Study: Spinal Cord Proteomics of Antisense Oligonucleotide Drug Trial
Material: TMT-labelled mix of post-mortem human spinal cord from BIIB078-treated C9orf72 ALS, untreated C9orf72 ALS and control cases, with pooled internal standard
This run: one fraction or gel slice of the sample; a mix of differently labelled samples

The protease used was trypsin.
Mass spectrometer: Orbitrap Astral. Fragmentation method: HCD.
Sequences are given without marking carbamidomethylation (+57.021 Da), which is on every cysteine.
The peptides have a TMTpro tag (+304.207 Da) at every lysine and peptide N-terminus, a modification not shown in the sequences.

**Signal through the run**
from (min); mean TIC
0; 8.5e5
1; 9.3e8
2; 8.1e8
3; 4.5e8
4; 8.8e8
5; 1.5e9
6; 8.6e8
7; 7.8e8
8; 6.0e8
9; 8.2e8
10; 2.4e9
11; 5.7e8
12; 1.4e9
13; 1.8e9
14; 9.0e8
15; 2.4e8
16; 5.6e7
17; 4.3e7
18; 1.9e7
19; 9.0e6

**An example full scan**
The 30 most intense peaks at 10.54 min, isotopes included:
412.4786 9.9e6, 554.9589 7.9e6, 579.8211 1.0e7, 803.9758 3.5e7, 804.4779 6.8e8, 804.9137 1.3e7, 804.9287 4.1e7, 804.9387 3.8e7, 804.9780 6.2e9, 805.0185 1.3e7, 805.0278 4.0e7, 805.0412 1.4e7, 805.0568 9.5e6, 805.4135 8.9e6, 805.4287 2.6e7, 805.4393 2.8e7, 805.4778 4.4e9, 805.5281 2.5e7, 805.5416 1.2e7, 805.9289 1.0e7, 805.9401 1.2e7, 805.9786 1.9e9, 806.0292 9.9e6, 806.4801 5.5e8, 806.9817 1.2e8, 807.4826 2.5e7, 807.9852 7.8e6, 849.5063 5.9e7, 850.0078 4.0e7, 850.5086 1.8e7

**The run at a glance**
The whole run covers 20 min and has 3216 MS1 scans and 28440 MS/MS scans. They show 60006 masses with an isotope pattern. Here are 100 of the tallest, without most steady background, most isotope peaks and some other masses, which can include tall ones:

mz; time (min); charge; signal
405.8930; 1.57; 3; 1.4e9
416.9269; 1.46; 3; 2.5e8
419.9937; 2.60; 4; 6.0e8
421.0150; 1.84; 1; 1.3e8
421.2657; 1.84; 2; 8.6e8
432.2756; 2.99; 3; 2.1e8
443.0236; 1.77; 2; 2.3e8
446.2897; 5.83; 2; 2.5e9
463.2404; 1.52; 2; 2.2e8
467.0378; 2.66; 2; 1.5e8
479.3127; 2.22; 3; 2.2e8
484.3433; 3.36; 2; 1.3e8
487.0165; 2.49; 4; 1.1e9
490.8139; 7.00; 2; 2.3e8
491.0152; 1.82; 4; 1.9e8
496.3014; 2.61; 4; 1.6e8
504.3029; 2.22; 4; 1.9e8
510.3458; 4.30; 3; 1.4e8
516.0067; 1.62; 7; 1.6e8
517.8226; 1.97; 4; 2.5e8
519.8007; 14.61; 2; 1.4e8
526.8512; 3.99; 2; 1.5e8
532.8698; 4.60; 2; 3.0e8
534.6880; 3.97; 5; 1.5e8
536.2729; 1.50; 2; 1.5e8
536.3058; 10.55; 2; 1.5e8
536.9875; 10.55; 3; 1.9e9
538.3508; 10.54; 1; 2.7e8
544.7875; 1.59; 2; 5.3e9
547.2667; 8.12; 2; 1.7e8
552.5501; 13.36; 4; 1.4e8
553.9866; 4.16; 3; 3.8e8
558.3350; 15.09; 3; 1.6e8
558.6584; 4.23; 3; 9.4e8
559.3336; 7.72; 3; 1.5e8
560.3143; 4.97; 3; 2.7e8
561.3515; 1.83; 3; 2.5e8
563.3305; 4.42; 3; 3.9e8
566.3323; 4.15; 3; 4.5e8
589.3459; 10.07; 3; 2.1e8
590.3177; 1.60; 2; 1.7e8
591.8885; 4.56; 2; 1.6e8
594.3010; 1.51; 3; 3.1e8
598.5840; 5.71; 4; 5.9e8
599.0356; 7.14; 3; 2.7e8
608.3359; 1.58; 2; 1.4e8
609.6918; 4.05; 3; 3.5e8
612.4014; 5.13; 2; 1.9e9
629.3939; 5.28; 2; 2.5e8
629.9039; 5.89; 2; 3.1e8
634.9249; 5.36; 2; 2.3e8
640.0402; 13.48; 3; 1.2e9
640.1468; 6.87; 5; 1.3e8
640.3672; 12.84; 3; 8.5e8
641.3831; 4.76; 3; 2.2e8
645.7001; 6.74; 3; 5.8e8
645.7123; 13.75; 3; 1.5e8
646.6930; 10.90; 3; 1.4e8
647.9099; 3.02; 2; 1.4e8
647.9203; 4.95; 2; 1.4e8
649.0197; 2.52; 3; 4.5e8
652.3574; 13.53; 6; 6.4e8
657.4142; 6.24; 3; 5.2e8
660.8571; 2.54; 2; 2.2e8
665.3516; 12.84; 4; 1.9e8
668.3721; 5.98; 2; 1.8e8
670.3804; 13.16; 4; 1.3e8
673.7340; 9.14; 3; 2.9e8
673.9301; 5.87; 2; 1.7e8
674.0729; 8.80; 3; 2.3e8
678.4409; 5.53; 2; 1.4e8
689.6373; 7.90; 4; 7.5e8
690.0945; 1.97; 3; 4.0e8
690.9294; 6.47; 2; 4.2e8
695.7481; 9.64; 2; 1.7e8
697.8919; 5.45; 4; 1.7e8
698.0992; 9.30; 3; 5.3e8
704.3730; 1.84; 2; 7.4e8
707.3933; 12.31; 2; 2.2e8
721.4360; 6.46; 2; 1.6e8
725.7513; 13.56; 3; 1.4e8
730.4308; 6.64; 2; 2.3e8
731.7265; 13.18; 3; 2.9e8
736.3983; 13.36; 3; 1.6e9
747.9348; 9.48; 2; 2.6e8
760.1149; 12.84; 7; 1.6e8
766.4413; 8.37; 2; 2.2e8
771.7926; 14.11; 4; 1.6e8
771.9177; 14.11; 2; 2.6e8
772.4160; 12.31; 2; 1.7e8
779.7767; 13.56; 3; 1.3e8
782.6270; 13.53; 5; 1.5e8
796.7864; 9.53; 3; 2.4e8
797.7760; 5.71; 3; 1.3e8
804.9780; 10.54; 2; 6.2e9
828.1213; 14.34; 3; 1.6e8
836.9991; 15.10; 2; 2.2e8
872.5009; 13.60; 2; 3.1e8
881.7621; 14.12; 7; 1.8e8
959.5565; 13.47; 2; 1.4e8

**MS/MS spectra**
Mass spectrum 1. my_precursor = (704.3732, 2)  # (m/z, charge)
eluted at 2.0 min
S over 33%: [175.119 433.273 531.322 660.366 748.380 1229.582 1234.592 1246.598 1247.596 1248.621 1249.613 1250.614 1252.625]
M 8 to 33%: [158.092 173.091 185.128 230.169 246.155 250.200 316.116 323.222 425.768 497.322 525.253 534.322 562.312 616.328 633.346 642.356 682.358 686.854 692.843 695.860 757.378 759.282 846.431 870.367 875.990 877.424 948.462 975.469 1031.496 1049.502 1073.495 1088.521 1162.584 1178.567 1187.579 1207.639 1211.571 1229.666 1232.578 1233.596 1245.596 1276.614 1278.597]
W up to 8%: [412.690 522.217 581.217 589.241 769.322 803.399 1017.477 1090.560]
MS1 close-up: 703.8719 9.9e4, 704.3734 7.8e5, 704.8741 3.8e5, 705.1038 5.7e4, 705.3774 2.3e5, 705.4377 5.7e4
Hits:
1. QEADEATLAR, 0.99
Source protein: Glial fibrillary acidic protein (GFAP, P14136)
Annotated peaks: 175.119 is y1 | 246.155 is y2 | 531.322 is y5 | 660.366 is y6 | 846.431 is y8 | 975.469 is y9 | 433.273 is b1 | 562.312 is b2 | 633.346 is b3 | 748.380 is b4 | 877.424 is b5 | 948.462 is b6 | 1049.502 is b7 | 1162.584 is b8 | 158.092 is y1-NH3 | 642.356 is y6-H2O | 757.378 is y7-H2O | 616.328 is b3-NH3 | 1031.496 is b7-H2O | 534.322 is a2 | 695.860 is parent-NH3^2+ | 316.116 is int EAD

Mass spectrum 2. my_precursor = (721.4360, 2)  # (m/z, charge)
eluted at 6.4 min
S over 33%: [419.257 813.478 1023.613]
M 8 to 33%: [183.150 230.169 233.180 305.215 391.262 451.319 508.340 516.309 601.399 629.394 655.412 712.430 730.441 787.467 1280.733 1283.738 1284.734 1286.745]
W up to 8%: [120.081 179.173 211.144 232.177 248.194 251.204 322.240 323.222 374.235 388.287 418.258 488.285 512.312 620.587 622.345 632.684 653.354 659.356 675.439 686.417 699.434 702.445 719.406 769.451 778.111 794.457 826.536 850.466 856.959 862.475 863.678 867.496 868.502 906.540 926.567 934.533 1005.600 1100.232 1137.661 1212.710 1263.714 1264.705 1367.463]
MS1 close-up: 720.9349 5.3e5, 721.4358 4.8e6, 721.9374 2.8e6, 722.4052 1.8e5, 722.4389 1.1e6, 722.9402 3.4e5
Hits:
1. NPITGFGK, 0.99
Source protein: Isoform 1 of Four and a half LIM domains protein 1 (FHL1, Q13642-1) (or a close relative)
Annotated peaks: 451.319 is y1 | 508.340 is y2 | 655.412 is y3 | 712.430 is y4 | 813.478 is y5 | 926.567 is y6 | 1023.613 is y7 | 512.312 is y7^2+ | 419.257 is b1 | 516.309 is b2 | 629.394 is b3 | 730.441 is b4 | 787.467 is b5 | 934.533 is b6 | 1005.600 is y7-H2O | 769.451 is b5-H2O | 391.262 is a1 | 601.399 is a3 | 702.445 is a4 | 906.540 is a6 | 183.150 is int PI-CO | 211.144 is int PI | 120.081 is immonium F | 305.215 is tag ion

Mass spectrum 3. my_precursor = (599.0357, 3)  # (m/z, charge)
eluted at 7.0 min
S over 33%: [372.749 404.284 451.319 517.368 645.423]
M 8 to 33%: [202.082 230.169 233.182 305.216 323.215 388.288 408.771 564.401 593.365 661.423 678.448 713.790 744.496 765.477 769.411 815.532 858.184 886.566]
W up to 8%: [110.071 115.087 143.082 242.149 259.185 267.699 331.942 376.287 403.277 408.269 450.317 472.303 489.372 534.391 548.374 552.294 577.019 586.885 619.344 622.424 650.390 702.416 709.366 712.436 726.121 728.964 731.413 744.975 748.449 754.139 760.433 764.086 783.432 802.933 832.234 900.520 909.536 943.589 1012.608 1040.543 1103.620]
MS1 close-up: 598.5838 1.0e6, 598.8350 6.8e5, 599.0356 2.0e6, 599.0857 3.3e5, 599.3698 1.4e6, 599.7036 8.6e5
Hits:
1. VIQVAAGSSNLK, 0.99
Source protein: Aldehyde dehydrogenase, mitochondrial (ALDH2, P05091)
Annotated peaks: 451.319 is y1 | 564.401 is y2 | 678.448 is y3 | 765.477 is y4 | 909.536 is y6 | 404.284 is b1 | 517.368 is b2 | 645.423 is b3 | 744.496 is b4 | 815.532 is b5 | 886.566 is b6 | 943.589 is b7 | 661.423 is y3-NH3 | 748.449 is y4-NH3 | 1012.608 is b8-H2O | 376.287 is a1 | 489.372 is a2 | 593.365 is parent-NH3^3+ | 115.087 is int AA-CO | 143.082 is int AA | 202.082 is int SN | 242.149 is int IQ | 305.216 is tag ion

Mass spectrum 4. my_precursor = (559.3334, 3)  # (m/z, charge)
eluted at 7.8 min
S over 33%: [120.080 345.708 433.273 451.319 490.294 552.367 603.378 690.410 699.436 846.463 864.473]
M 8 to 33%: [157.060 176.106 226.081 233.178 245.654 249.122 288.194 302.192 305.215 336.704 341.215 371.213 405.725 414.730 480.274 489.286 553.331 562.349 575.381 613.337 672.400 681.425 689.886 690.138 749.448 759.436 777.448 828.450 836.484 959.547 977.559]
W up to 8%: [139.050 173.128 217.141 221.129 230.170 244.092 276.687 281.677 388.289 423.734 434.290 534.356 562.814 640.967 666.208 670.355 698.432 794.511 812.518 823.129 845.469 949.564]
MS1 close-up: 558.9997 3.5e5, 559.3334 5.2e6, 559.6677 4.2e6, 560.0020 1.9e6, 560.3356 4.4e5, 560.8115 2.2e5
Hits:
1. QGLSSSIFTK, 0.99
Source protein: Alpha-aminoadipic semialdehyde dehydrogenase (ALDH7A1, P49419)
Annotated peaks: 451.319 is y1 | 552.367 is y2 | 276.687 is y2^2+ | 699.436 is y3 | 812.518 is y4 | 433.273 is b1 | 490.294 is b2 | 603.378 is b3 | 690.410 is b4 | 777.448 is b5 | 864.473 is b6 | 977.559 is b7 | 434.290 is y1-NH3 | 534.356 is y2-H2O | 681.425 is y3-H2O | 341.215 is y3-H2O^2+ | 794.511 is y4-H2O | 672.400 is b4-H2O | 759.436 is b5-H2O | 846.463 is b6-H2O | 959.547 is b7-H2O | 575.381 is a3 | 749.448 is a5 | 836.484 is a6 | 949.564 is a7 | 553.331 is parent-H2O^3+ | 221.129 is int FT-CO | 249.122 is int FT | 120.080 is immonium F | 305.215 is tag ion

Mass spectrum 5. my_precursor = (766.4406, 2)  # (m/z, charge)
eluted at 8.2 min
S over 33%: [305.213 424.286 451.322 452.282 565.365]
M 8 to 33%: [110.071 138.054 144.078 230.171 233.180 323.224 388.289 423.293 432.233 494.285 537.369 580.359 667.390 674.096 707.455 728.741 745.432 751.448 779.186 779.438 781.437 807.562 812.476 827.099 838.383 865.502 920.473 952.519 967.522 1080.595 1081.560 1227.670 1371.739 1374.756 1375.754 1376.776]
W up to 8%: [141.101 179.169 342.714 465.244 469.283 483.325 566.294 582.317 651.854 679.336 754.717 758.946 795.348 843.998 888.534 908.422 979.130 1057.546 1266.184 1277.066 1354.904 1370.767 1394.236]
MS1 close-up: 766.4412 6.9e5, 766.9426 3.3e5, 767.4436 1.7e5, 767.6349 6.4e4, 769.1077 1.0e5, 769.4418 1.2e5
Hits:
1. FIWNSEK, 0.99
Source protein: Sodium/potassium-transporting ATPase subunit beta-1 (ATP1B1, P05026)
Annotated peaks: 451.322 is y1 | 580.359 is y2 | 667.390 is y3 | 781.437 is y4 | 967.522 is y5 | 1080.595 is y6 | 452.282 is b1 | 565.365 is b2 | 751.448 is b3 | 865.502 is b4 | 952.519 is b5 | 1081.560 is b6 | 424.286 is a1 | 537.369 is a2 | 305.213 is tag ion

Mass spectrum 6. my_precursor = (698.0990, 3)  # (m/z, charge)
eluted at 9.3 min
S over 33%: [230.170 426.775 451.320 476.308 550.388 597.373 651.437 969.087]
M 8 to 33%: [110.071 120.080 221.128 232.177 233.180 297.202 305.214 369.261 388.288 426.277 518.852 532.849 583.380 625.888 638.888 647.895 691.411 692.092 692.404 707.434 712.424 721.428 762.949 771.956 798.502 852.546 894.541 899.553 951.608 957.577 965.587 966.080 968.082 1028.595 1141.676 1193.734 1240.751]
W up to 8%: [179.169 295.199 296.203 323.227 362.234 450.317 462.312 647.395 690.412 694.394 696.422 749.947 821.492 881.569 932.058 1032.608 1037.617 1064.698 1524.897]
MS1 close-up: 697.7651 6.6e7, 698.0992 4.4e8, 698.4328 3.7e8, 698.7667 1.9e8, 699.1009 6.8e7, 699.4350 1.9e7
Hits:
1. KDVLETFTVK, 0.99
Source protein: CD9 antigen (CD9, P21926)
Annotated peaks: 451.320 is y1 | 550.388 is y2 | 651.437 is y3 | 798.502 is y4 | 899.553 is y5 | 1028.595 is y6 | 1141.676 is y7 | 1240.751 is y8 | 369.261 is b1^2+ | 852.546 is b2 | 426.775 is b2^2+ | 951.608 is b3 | 476.308 is b3^2+ | 1064.698 is b4 | 532.849 is b4^2+ | 1193.734 is b5 | 597.373 is b5^2+ | 647.895 is b6^2+ | 721.428 is b7^2+ | 771.956 is b8^2+ | 821.492 is b9^2+ | 638.888 is b6-H2O^2+ | 712.424 is b7-H2O^2+ | 1524.897 is b8-H2O | 762.949 is b8-H2O^2+ | 692.092 is parent-H2O^3+ | 120.080 is immonium F | 305.214 is tag ion

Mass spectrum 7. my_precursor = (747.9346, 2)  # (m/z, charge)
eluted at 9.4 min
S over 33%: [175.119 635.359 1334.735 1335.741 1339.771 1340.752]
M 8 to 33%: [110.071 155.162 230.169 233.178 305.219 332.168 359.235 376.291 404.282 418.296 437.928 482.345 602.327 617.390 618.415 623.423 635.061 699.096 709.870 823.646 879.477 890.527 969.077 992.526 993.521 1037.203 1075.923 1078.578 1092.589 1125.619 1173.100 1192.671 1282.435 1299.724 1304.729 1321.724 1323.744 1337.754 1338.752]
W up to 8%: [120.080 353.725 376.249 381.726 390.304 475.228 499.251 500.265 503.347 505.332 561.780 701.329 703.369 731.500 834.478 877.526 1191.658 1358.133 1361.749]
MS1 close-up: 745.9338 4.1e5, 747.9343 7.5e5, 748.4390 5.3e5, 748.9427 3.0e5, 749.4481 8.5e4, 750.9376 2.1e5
Hits:
1. VVNVSSIMSVR, 0.90
Source protein: Carbonyl reductase [NADPH] 1 (CBR1, P16152)
Annotated peaks: 175.119 is y1 | 992.526 is y9 | 404.282 is b1 | 503.347 is b2 | 617.390 is b3 | 890.527 is b6 | 475.228 is y4-NH3 | 376.291 is a1

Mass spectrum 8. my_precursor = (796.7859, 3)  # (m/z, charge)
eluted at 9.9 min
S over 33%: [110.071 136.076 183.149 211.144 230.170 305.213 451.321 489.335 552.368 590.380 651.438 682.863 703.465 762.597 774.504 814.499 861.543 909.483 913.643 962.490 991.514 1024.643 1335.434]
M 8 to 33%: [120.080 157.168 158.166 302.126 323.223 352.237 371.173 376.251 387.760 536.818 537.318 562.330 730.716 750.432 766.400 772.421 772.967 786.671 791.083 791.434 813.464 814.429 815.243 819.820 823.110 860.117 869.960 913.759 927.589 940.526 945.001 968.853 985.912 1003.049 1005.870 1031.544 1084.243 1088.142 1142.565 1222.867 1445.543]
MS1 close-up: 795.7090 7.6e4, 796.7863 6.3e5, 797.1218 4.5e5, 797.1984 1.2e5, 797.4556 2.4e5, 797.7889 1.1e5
Hits:
1. AITIASQTNCPLYVTK, 0.99
Source protein: Dihydropyrimidinase-related protein 3 (DPYSL3, Q14195)
Annotated peaks: 451.321 is y1 | 552.368 is y2 | 651.438 is y3 | 814.499 is y4 | 927.589 is y5 | 1024.643 is y6 | 376.251 is b1 | 489.335 is b2 | 590.380 is b3 | 703.465 is b4 | 774.504 is b5 | 861.543 is b6 | 371.173 is int CPL | 136.076 is immonium Y | 305.213 is tag ion

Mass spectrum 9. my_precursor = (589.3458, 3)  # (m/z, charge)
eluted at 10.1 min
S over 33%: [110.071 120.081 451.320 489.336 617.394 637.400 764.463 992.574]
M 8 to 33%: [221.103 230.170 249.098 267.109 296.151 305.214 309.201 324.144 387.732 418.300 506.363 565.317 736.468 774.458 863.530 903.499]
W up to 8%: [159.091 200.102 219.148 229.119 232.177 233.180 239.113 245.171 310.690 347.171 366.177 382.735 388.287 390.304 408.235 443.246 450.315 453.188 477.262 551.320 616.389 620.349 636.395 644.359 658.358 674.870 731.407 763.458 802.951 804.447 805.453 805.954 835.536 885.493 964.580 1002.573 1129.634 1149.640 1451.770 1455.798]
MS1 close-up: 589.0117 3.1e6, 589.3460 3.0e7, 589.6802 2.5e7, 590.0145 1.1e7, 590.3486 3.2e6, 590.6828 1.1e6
Hits:
1. LAQFVEHWK, 0.99
Source protein: Spectrin alpha chain, non-erythrocytic 1 (SPTAN1, Q13813)
Annotated peaks: 451.320 is y1 | 637.400 is y2 | 774.458 is y3 | 387.732 is y3^2+ | 903.499 is y4 | 1002.573 is y5 | 1149.640 is y6 | 674.870 is y8^2+ | 418.300 is b1 | 489.336 is b2 | 617.394 is b3 | 764.463 is b4 | 863.530 is b5 | 992.574 is b6 | 1129.634 is b7 | 565.317 is b7^2+ | 658.358 is b8^2+ | 310.690 is y2-NH3^2+ | 885.493 is y4-H2O | 443.246 is y4-H2O^2+ | 390.304 is a1 | 736.468 is a4 | 835.536 is a5 | 964.580 is a6 | 200.102 is int AQ | 229.119 is int VE | 239.113 is int EH-CO | 249.098 is int EH-H2O | 267.109 is int EH | 296.151 is int HW-CO | 324.144 is int HW | 347.171 is int AQF | 366.177 is int VEH | 453.188 is int EHW | 110.071 is immonium H | 120.081 is immonium F | 159.091 is immonium W | 305.214 is tag ion

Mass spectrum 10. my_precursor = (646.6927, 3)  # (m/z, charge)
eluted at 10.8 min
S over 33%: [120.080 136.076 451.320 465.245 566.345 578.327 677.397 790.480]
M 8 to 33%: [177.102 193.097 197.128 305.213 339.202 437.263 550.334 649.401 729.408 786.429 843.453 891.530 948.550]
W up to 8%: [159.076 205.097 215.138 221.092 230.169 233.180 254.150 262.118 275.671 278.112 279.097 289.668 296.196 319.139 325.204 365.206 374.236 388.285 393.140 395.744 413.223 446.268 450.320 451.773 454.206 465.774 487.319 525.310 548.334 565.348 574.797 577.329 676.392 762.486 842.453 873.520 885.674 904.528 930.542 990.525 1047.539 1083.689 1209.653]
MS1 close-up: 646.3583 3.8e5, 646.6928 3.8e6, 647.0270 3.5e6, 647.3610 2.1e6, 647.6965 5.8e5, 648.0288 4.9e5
Hits:
1. CLVLTGFGGYDK, 0.99
Source protein: Synaptic vesicle membrane protein VAT-1 homolog (VAT1, Q99536)
Annotated peaks: 451.320 is y1 | 566.345 is y2 | 729.408 is y3 | 365.206 is y3^2+ | 786.429 is y4 | 843.453 is y5 | 990.525 is y6 | 1047.539 is y7 | 574.797 is y8^2+ | 465.245 is b1 | 578.327 is b2 | 677.397 is b3 | 790.480 is b4 | 891.530 is b5 | 948.550 is b6 | 1209.653 is b9 | 548.334 is y2-H2O | 413.223 is y5-H2O^2+ | 873.520 is b5-H2O | 930.542 is b6-H2O | 550.334 is a2 | 649.401 is a3 | 762.486 is a4 | 159.076 is int TG | 177.102 is int GF-CO | 193.097 is int GY-CO | 197.128 is int LT-H2O | 205.097 is int GF | 215.138 is int LT | 221.092 is int GY | 262.118 is int GFG | 278.112 is int GGY | 279.097 is int YD | 319.139 is int GFGG | 393.140 is int GGYD | 120.080 is immonium F | 136.076 is immonium Y | 305.213 is tag ion

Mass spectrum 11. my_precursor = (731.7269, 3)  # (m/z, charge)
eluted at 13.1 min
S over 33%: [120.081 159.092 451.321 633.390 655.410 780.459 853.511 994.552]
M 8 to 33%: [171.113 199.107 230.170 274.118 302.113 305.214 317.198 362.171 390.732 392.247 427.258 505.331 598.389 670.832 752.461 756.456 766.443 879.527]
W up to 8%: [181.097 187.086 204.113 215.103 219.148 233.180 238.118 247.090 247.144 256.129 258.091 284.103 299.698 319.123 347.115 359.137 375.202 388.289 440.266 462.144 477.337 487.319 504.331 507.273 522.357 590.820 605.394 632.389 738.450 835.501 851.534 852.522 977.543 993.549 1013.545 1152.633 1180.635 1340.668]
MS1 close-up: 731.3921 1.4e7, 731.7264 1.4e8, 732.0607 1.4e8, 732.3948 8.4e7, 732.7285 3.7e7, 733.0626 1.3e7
Hits:
1. SIQFVDWCPTGFK, 0.99
Source protein: Tubulin alpha-1B chain (TUBA1B, P68363) (or a close relative)
Annotated peaks: 451.321 is y1 | 598.389 is y2 | 299.698 is y2^2+ | 655.410 is y3 | 756.456 is y4 | 853.511 is y5 | 427.258 is y5^2+ | 1013.545 is y6 | 507.273 is y6^2+ | 392.247 is b1 | 505.331 is b2 | 633.390 is b3 | 780.459 is b4 | 879.527 is b5 | 994.552 is b6 | 1180.635 is b7 | 1340.668 is b8 | 738.450 is y4-H2O | 835.501 is y5-H2O | 487.319 is b2-H2O | 477.337 is a2 | 605.394 is a3 | 752.461 is a4 | 851.534 is a5 | 1152.633 is a7 | 171.113 is int PT-CO | 181.097 is int PT-H2O | 199.107 is int PT | 215.103 is int VD | 219.148 is int FV-CO | 238.118 is int PTG-H2O | 247.144 is int FV | 256.129 is int PTG | 258.091 is int CP | 274.118 is int DW-CO | 302.113 is int DW | 319.123 is int WC-CO | 347.115 is int WC | 359.137 is int CPT | 362.171 is int FVD | 375.202 is int QFV | 462.144 is int DWC | 120.081 is immonium F | 159.092 is immonium W | 305.214 is tag ion

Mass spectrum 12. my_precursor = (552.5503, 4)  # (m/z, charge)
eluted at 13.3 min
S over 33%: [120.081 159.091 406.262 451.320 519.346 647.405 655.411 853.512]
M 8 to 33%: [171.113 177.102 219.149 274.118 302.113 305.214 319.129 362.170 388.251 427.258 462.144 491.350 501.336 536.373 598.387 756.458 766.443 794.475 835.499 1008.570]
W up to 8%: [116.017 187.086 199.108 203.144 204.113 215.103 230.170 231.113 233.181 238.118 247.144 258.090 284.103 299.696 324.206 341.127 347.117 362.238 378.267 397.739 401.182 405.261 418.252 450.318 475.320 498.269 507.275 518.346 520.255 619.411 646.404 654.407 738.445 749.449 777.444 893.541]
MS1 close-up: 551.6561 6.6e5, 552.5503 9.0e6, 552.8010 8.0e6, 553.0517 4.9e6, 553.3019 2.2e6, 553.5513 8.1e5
Hits:
1. TIQFVDWCPTGFK, 0.99
Source protein: Tubulin alpha-1A chain (TUBA1A, Q71U36) (or a close relative)
Annotated peaks: 451.320 is y1 | 598.387 is y2 | 299.696 is y2^2+ | 655.411 is y3 | 756.458 is y4 | 853.512 is y5 | 427.258 is y5^2+ | 507.275 is y6^2+ | 406.262 is b1 | 519.346 is b2 | 647.405 is b3 | 794.475 is b4 | 893.541 is b5 | 1008.570 is b6 | 738.445 is y4-H2O | 835.499 is y5-H2O | 418.252 is y5-H2O^2+ | 498.269 is y6-H2O^2+ | 501.336 is b2-H2O | 777.444 is b4-NH3 | 378.267 is a1 | 491.350 is a2 | 619.411 is a3 | 171.113 is int PT-CO | 199.108 is int PT | 215.103 is int VD | 219.149 is int FV-CO | 247.144 is int FV | 258.090 is int CP | 274.118 is int DW-CO | 302.113 is int DW | 347.117 is int WC | 362.170 is int FVD | 401.182 is int VDW | 462.144 is int DWC | 120.081 is immonium F | 159.091 is immonium W | 305.214 is tag ion

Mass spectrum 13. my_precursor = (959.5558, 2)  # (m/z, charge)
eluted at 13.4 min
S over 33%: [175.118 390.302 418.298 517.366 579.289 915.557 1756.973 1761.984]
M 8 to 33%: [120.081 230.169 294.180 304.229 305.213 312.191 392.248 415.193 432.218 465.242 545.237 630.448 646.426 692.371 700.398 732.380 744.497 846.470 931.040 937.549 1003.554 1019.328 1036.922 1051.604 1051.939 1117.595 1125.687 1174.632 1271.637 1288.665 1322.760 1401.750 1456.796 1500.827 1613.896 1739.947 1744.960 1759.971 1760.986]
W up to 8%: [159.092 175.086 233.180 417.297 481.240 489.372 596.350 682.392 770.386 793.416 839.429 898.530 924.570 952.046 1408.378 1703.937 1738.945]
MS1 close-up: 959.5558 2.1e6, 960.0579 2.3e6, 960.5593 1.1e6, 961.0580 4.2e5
Hits:
1. LVINGNPITIFQER, 0.99
Source protein: Glyceraldehyde-3-phosphate dehydrogenase (GAPDH, P04406)
Annotated peaks: 175.118 is y1 | 432.218 is y3 | 579.289 is y4 | 692.371 is y5 | 793.416 is y6 | 1003.554 is y8 | 1117.595 is y9 | 1174.632 is y10 | 1288.665 is y11 | 1401.750 is y12 | 1500.827 is y13 | 418.298 is b1 | 517.366 is b2 | 630.448 is b3 | 744.497 is b4 | 915.557 is b6 | 1125.687 is b8 | 415.193 is y3-NH3 | 1271.637 is y11-NH3 | 898.530 is b6-NH3 | 390.302 is a1 | 489.372 is a2 | 294.180 is int PIT-H2O | 312.191 is int PIT | 700.398 is int PITIFQ | 120.081 is immonium F | 305.213 is tag ion

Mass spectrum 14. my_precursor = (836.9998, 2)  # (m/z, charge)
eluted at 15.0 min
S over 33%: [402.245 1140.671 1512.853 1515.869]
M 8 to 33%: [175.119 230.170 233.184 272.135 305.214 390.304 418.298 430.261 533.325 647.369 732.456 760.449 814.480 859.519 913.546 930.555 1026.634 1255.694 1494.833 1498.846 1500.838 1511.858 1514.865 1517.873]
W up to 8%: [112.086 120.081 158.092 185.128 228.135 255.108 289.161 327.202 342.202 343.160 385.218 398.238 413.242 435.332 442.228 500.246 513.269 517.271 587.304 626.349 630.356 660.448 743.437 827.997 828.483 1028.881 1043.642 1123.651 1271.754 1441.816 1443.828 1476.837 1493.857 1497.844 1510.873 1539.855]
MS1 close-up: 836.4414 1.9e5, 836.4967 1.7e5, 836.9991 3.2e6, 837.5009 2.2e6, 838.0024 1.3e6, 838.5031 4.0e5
Hits:
1. LDNLVAILDINR, 0.99
Source protein: Transketolase (TKT, P29401)
Annotated peaks: 175.119 is y1 | 289.161 is y2 | 402.245 is y3 | 517.271 is y4 | 630.356 is y5 | 743.437 is y6 | 814.480 is y7 | 913.546 is y8 | 1026.634 is y9 | 1140.671 is y10 | 1255.694 is y11 | 418.298 is b1 | 533.325 is b2 | 647.369 is b3 | 760.449 is b4 | 859.519 is b5 | 930.555 is b6 | 1043.642 is b7 | 1271.754 is b9 | 158.092 is y1-NH3 | 272.135 is y2-NH3 | 385.218 is y3-NH3 | 500.246 is y4-NH3 | 1123.651 is y10-NH3 | 390.304 is a1 | 732.456 is a4 | 827.997 is parent-H2O^2+ | 828.483 is parent-NH3^2+ | 185.128 is int AI | 228.135 is int NL | 327.202 is int NLV | 342.202 is int ILD | 343.160 is int DNL | 398.238 is int NLVA | 413.242 is int AILD | 442.228 is int DNLV | 112.086 is immonium R-NH3 | 305.214 is tag ion

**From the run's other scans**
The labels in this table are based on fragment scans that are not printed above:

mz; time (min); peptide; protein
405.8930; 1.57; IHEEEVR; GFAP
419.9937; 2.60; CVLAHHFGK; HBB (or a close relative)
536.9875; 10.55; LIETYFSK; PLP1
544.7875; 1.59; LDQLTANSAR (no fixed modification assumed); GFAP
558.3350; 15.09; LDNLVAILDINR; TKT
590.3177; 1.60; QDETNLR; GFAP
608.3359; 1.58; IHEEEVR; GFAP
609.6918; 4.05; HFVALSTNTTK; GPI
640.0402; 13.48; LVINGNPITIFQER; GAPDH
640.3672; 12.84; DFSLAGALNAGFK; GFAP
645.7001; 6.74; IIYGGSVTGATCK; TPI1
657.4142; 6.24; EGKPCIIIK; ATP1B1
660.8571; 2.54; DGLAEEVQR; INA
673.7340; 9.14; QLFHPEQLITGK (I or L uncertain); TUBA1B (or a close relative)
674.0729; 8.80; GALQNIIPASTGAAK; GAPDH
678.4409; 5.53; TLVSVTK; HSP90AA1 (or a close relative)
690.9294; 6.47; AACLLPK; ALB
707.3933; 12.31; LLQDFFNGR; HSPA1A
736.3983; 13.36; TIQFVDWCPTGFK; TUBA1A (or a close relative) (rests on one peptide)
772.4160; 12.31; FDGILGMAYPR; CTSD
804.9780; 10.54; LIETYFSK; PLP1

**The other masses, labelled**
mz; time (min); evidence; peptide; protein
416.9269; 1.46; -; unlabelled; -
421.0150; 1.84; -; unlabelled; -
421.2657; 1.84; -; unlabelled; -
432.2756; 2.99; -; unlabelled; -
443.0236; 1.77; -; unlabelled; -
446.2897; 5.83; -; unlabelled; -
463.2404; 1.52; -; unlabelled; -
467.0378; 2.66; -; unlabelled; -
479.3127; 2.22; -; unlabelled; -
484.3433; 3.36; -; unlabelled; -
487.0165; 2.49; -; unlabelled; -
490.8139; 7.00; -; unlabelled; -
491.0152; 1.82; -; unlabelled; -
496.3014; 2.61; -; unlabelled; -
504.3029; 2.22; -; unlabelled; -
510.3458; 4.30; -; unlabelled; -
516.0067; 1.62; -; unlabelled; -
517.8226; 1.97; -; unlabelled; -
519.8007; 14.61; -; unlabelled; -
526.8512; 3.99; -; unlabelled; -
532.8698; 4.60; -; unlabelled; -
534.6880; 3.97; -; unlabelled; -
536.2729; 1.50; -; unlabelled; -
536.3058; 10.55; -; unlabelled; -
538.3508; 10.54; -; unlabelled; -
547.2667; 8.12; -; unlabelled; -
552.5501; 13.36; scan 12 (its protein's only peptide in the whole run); TIQFVDWCPTGFK; TUBA1A (or a close relative) (rests on one peptide)
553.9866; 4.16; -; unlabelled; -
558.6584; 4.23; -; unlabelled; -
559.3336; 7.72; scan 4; QGLSSSIFTK; ALDH7A1
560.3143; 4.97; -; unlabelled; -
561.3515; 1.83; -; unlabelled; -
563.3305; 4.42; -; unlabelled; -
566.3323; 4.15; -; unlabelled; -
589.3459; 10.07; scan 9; LAQFVEHWK; SPTAN1
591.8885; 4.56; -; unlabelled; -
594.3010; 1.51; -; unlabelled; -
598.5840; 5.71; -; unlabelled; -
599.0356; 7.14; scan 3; VIQVAAGSSNLK; ALDH2
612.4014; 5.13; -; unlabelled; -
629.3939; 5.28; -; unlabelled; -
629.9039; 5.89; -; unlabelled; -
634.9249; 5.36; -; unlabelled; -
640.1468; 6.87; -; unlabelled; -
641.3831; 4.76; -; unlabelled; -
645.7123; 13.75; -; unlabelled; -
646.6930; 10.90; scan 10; CLVLTGFGGYDK; VAT1
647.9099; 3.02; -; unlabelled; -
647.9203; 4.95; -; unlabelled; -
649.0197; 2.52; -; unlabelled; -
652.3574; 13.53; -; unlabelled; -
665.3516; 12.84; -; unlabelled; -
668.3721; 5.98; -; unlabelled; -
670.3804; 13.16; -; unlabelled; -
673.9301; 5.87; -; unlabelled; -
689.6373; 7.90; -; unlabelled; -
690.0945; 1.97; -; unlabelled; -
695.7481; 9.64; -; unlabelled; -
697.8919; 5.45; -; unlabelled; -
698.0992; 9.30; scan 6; KDVLETFTVK; CD9
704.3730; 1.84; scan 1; QEADEATLAR; GFAP
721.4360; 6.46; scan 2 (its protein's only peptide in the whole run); NPITGFGK; FHL1 (or a close relative) (rests on one peptide)
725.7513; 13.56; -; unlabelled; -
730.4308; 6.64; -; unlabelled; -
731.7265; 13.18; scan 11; SIQFVDWCPTGFK; TUBA1B (or a close relative)
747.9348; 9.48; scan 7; VVNVSSIMSVR; CBR1
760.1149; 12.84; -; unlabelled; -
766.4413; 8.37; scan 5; FIWNSEK; ATP1B1
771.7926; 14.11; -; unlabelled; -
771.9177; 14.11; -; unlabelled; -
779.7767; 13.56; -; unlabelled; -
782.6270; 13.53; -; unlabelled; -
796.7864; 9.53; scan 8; AITIASQTNCPLYVTK; DPYSL3
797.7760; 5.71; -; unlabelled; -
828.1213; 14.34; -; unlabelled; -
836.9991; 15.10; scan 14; LDNLVAILDINR; TKT
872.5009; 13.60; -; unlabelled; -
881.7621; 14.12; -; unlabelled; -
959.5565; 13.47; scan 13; LVINGNPITIFQER; GAPDH

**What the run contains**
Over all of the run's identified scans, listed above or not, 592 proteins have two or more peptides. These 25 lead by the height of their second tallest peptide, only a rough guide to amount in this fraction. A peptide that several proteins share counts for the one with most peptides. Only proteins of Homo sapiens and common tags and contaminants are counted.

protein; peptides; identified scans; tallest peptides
Glial fibrillary acidic protein (GFAP, P14136); 38; 67; 5.3e9 1.4e9 8.5e8
Tubulin alpha-1B chain (TUBA1B, P68363) (or a close relative); 14; 41; 2.9e8 2.9e8 9.6e7
Glyceraldehyde-3-phosphate dehydrogenase (GAPDH, P04406); 13; 33; 1.2e9 2.3e8 6.1e7
Sodium/potassium-transporting ATPase subunit beta-1 (ATP1B1, P05026); 5; 9; 5.2e8 2.2e8 2.4e6
Spectrin alpha chain, non-erythrocytic 1 (SPTAN1, Q13813); 18; 25; 2.1e8 1.8e8 2.7e7
Aldehyde dehydrogenase, mitochondrial (ALDH2, P05091); 4; 7; 2.7e8 1.4e8 5.1e6
Synaptic vesicle membrane protein VAT-1 homolog (VAT1, Q99536); 6; 10; 1.4e8 1.3e8 1.5e6
Hemoglobin subunit beta (HBB, P68871); 16; 27; 6.0e8 1.2e8 9.4e7
Phosphatidylethanolamine-binding protein 1 (PEBP1, P30086); 7; 14; 1.3e9 7.7e7 2.8e7
Myelin proteolipid protein (PLP1, P60201); 18; 64; 6.2e9 7.0e7 4.3e7
Hemoglobin subunit alpha (HBA1, P69905); 19; 27; 8.9e7 6.9e7 1.4e7
Plectin (PLEC, Q15149); 26; 31; 9.2e7 6.7e7 2.1e7
Heat shock protein HSP 90-alpha (HSP90AA1, P07900); 10; 13; 1.4e8 6.0e7 7.2e6
Citrate synthase, mitochondrial (CS, O75390); 3; 7; 1.2e8 4.4e7 2.3e6
Hyaluronan and proteoglycan link protein 2 (HAPLN2, Q9GZV7); 8; 16; 5.3e7 4.1e7 1.0e7
Glucose-6-phosphate isomerase (GPI, P06744); 7; 12; 3.5e8 4.0e7 1.8e7
Rab GDP dissociation inhibitor alpha (GDI1, P31150); 7; 8; 5.1e7 4.0e7 7.9e6
Transketolase (TKT, P29401); 8; 19; 2.2e8 3.8e7 1.7e6
Microtubule-associated protein 1B (MAP1B, P46821); 13; 19; 5.4e7 3.5e7 6.5e6
Neurofilament medium polypeptide (NEFM, P07197); 21; 26; 7.8e7 2.8e7 1.5e7
2',3'-cyclic-nucleotide 3'-phosphodiesterase (CNP, P09543); 9; 14; 4.7e7 2.7e7 1.3e7
Vinculin (VCL, P18206); 6; 13; 3.7e7 2.7e7 6.9e6
Aspartate aminotransferase, cytoplasmic (GOT1, P17174); 4; 8; 3.2e7 2.7e7 1.6e6
Myelin basic protein (MBP, P02686); 19; 33; 2.6e7 2.6e7 1.8e7
Elongation factor 1-delta (EEF1D, P29692); 2; 3; 2.7e7 2.6e7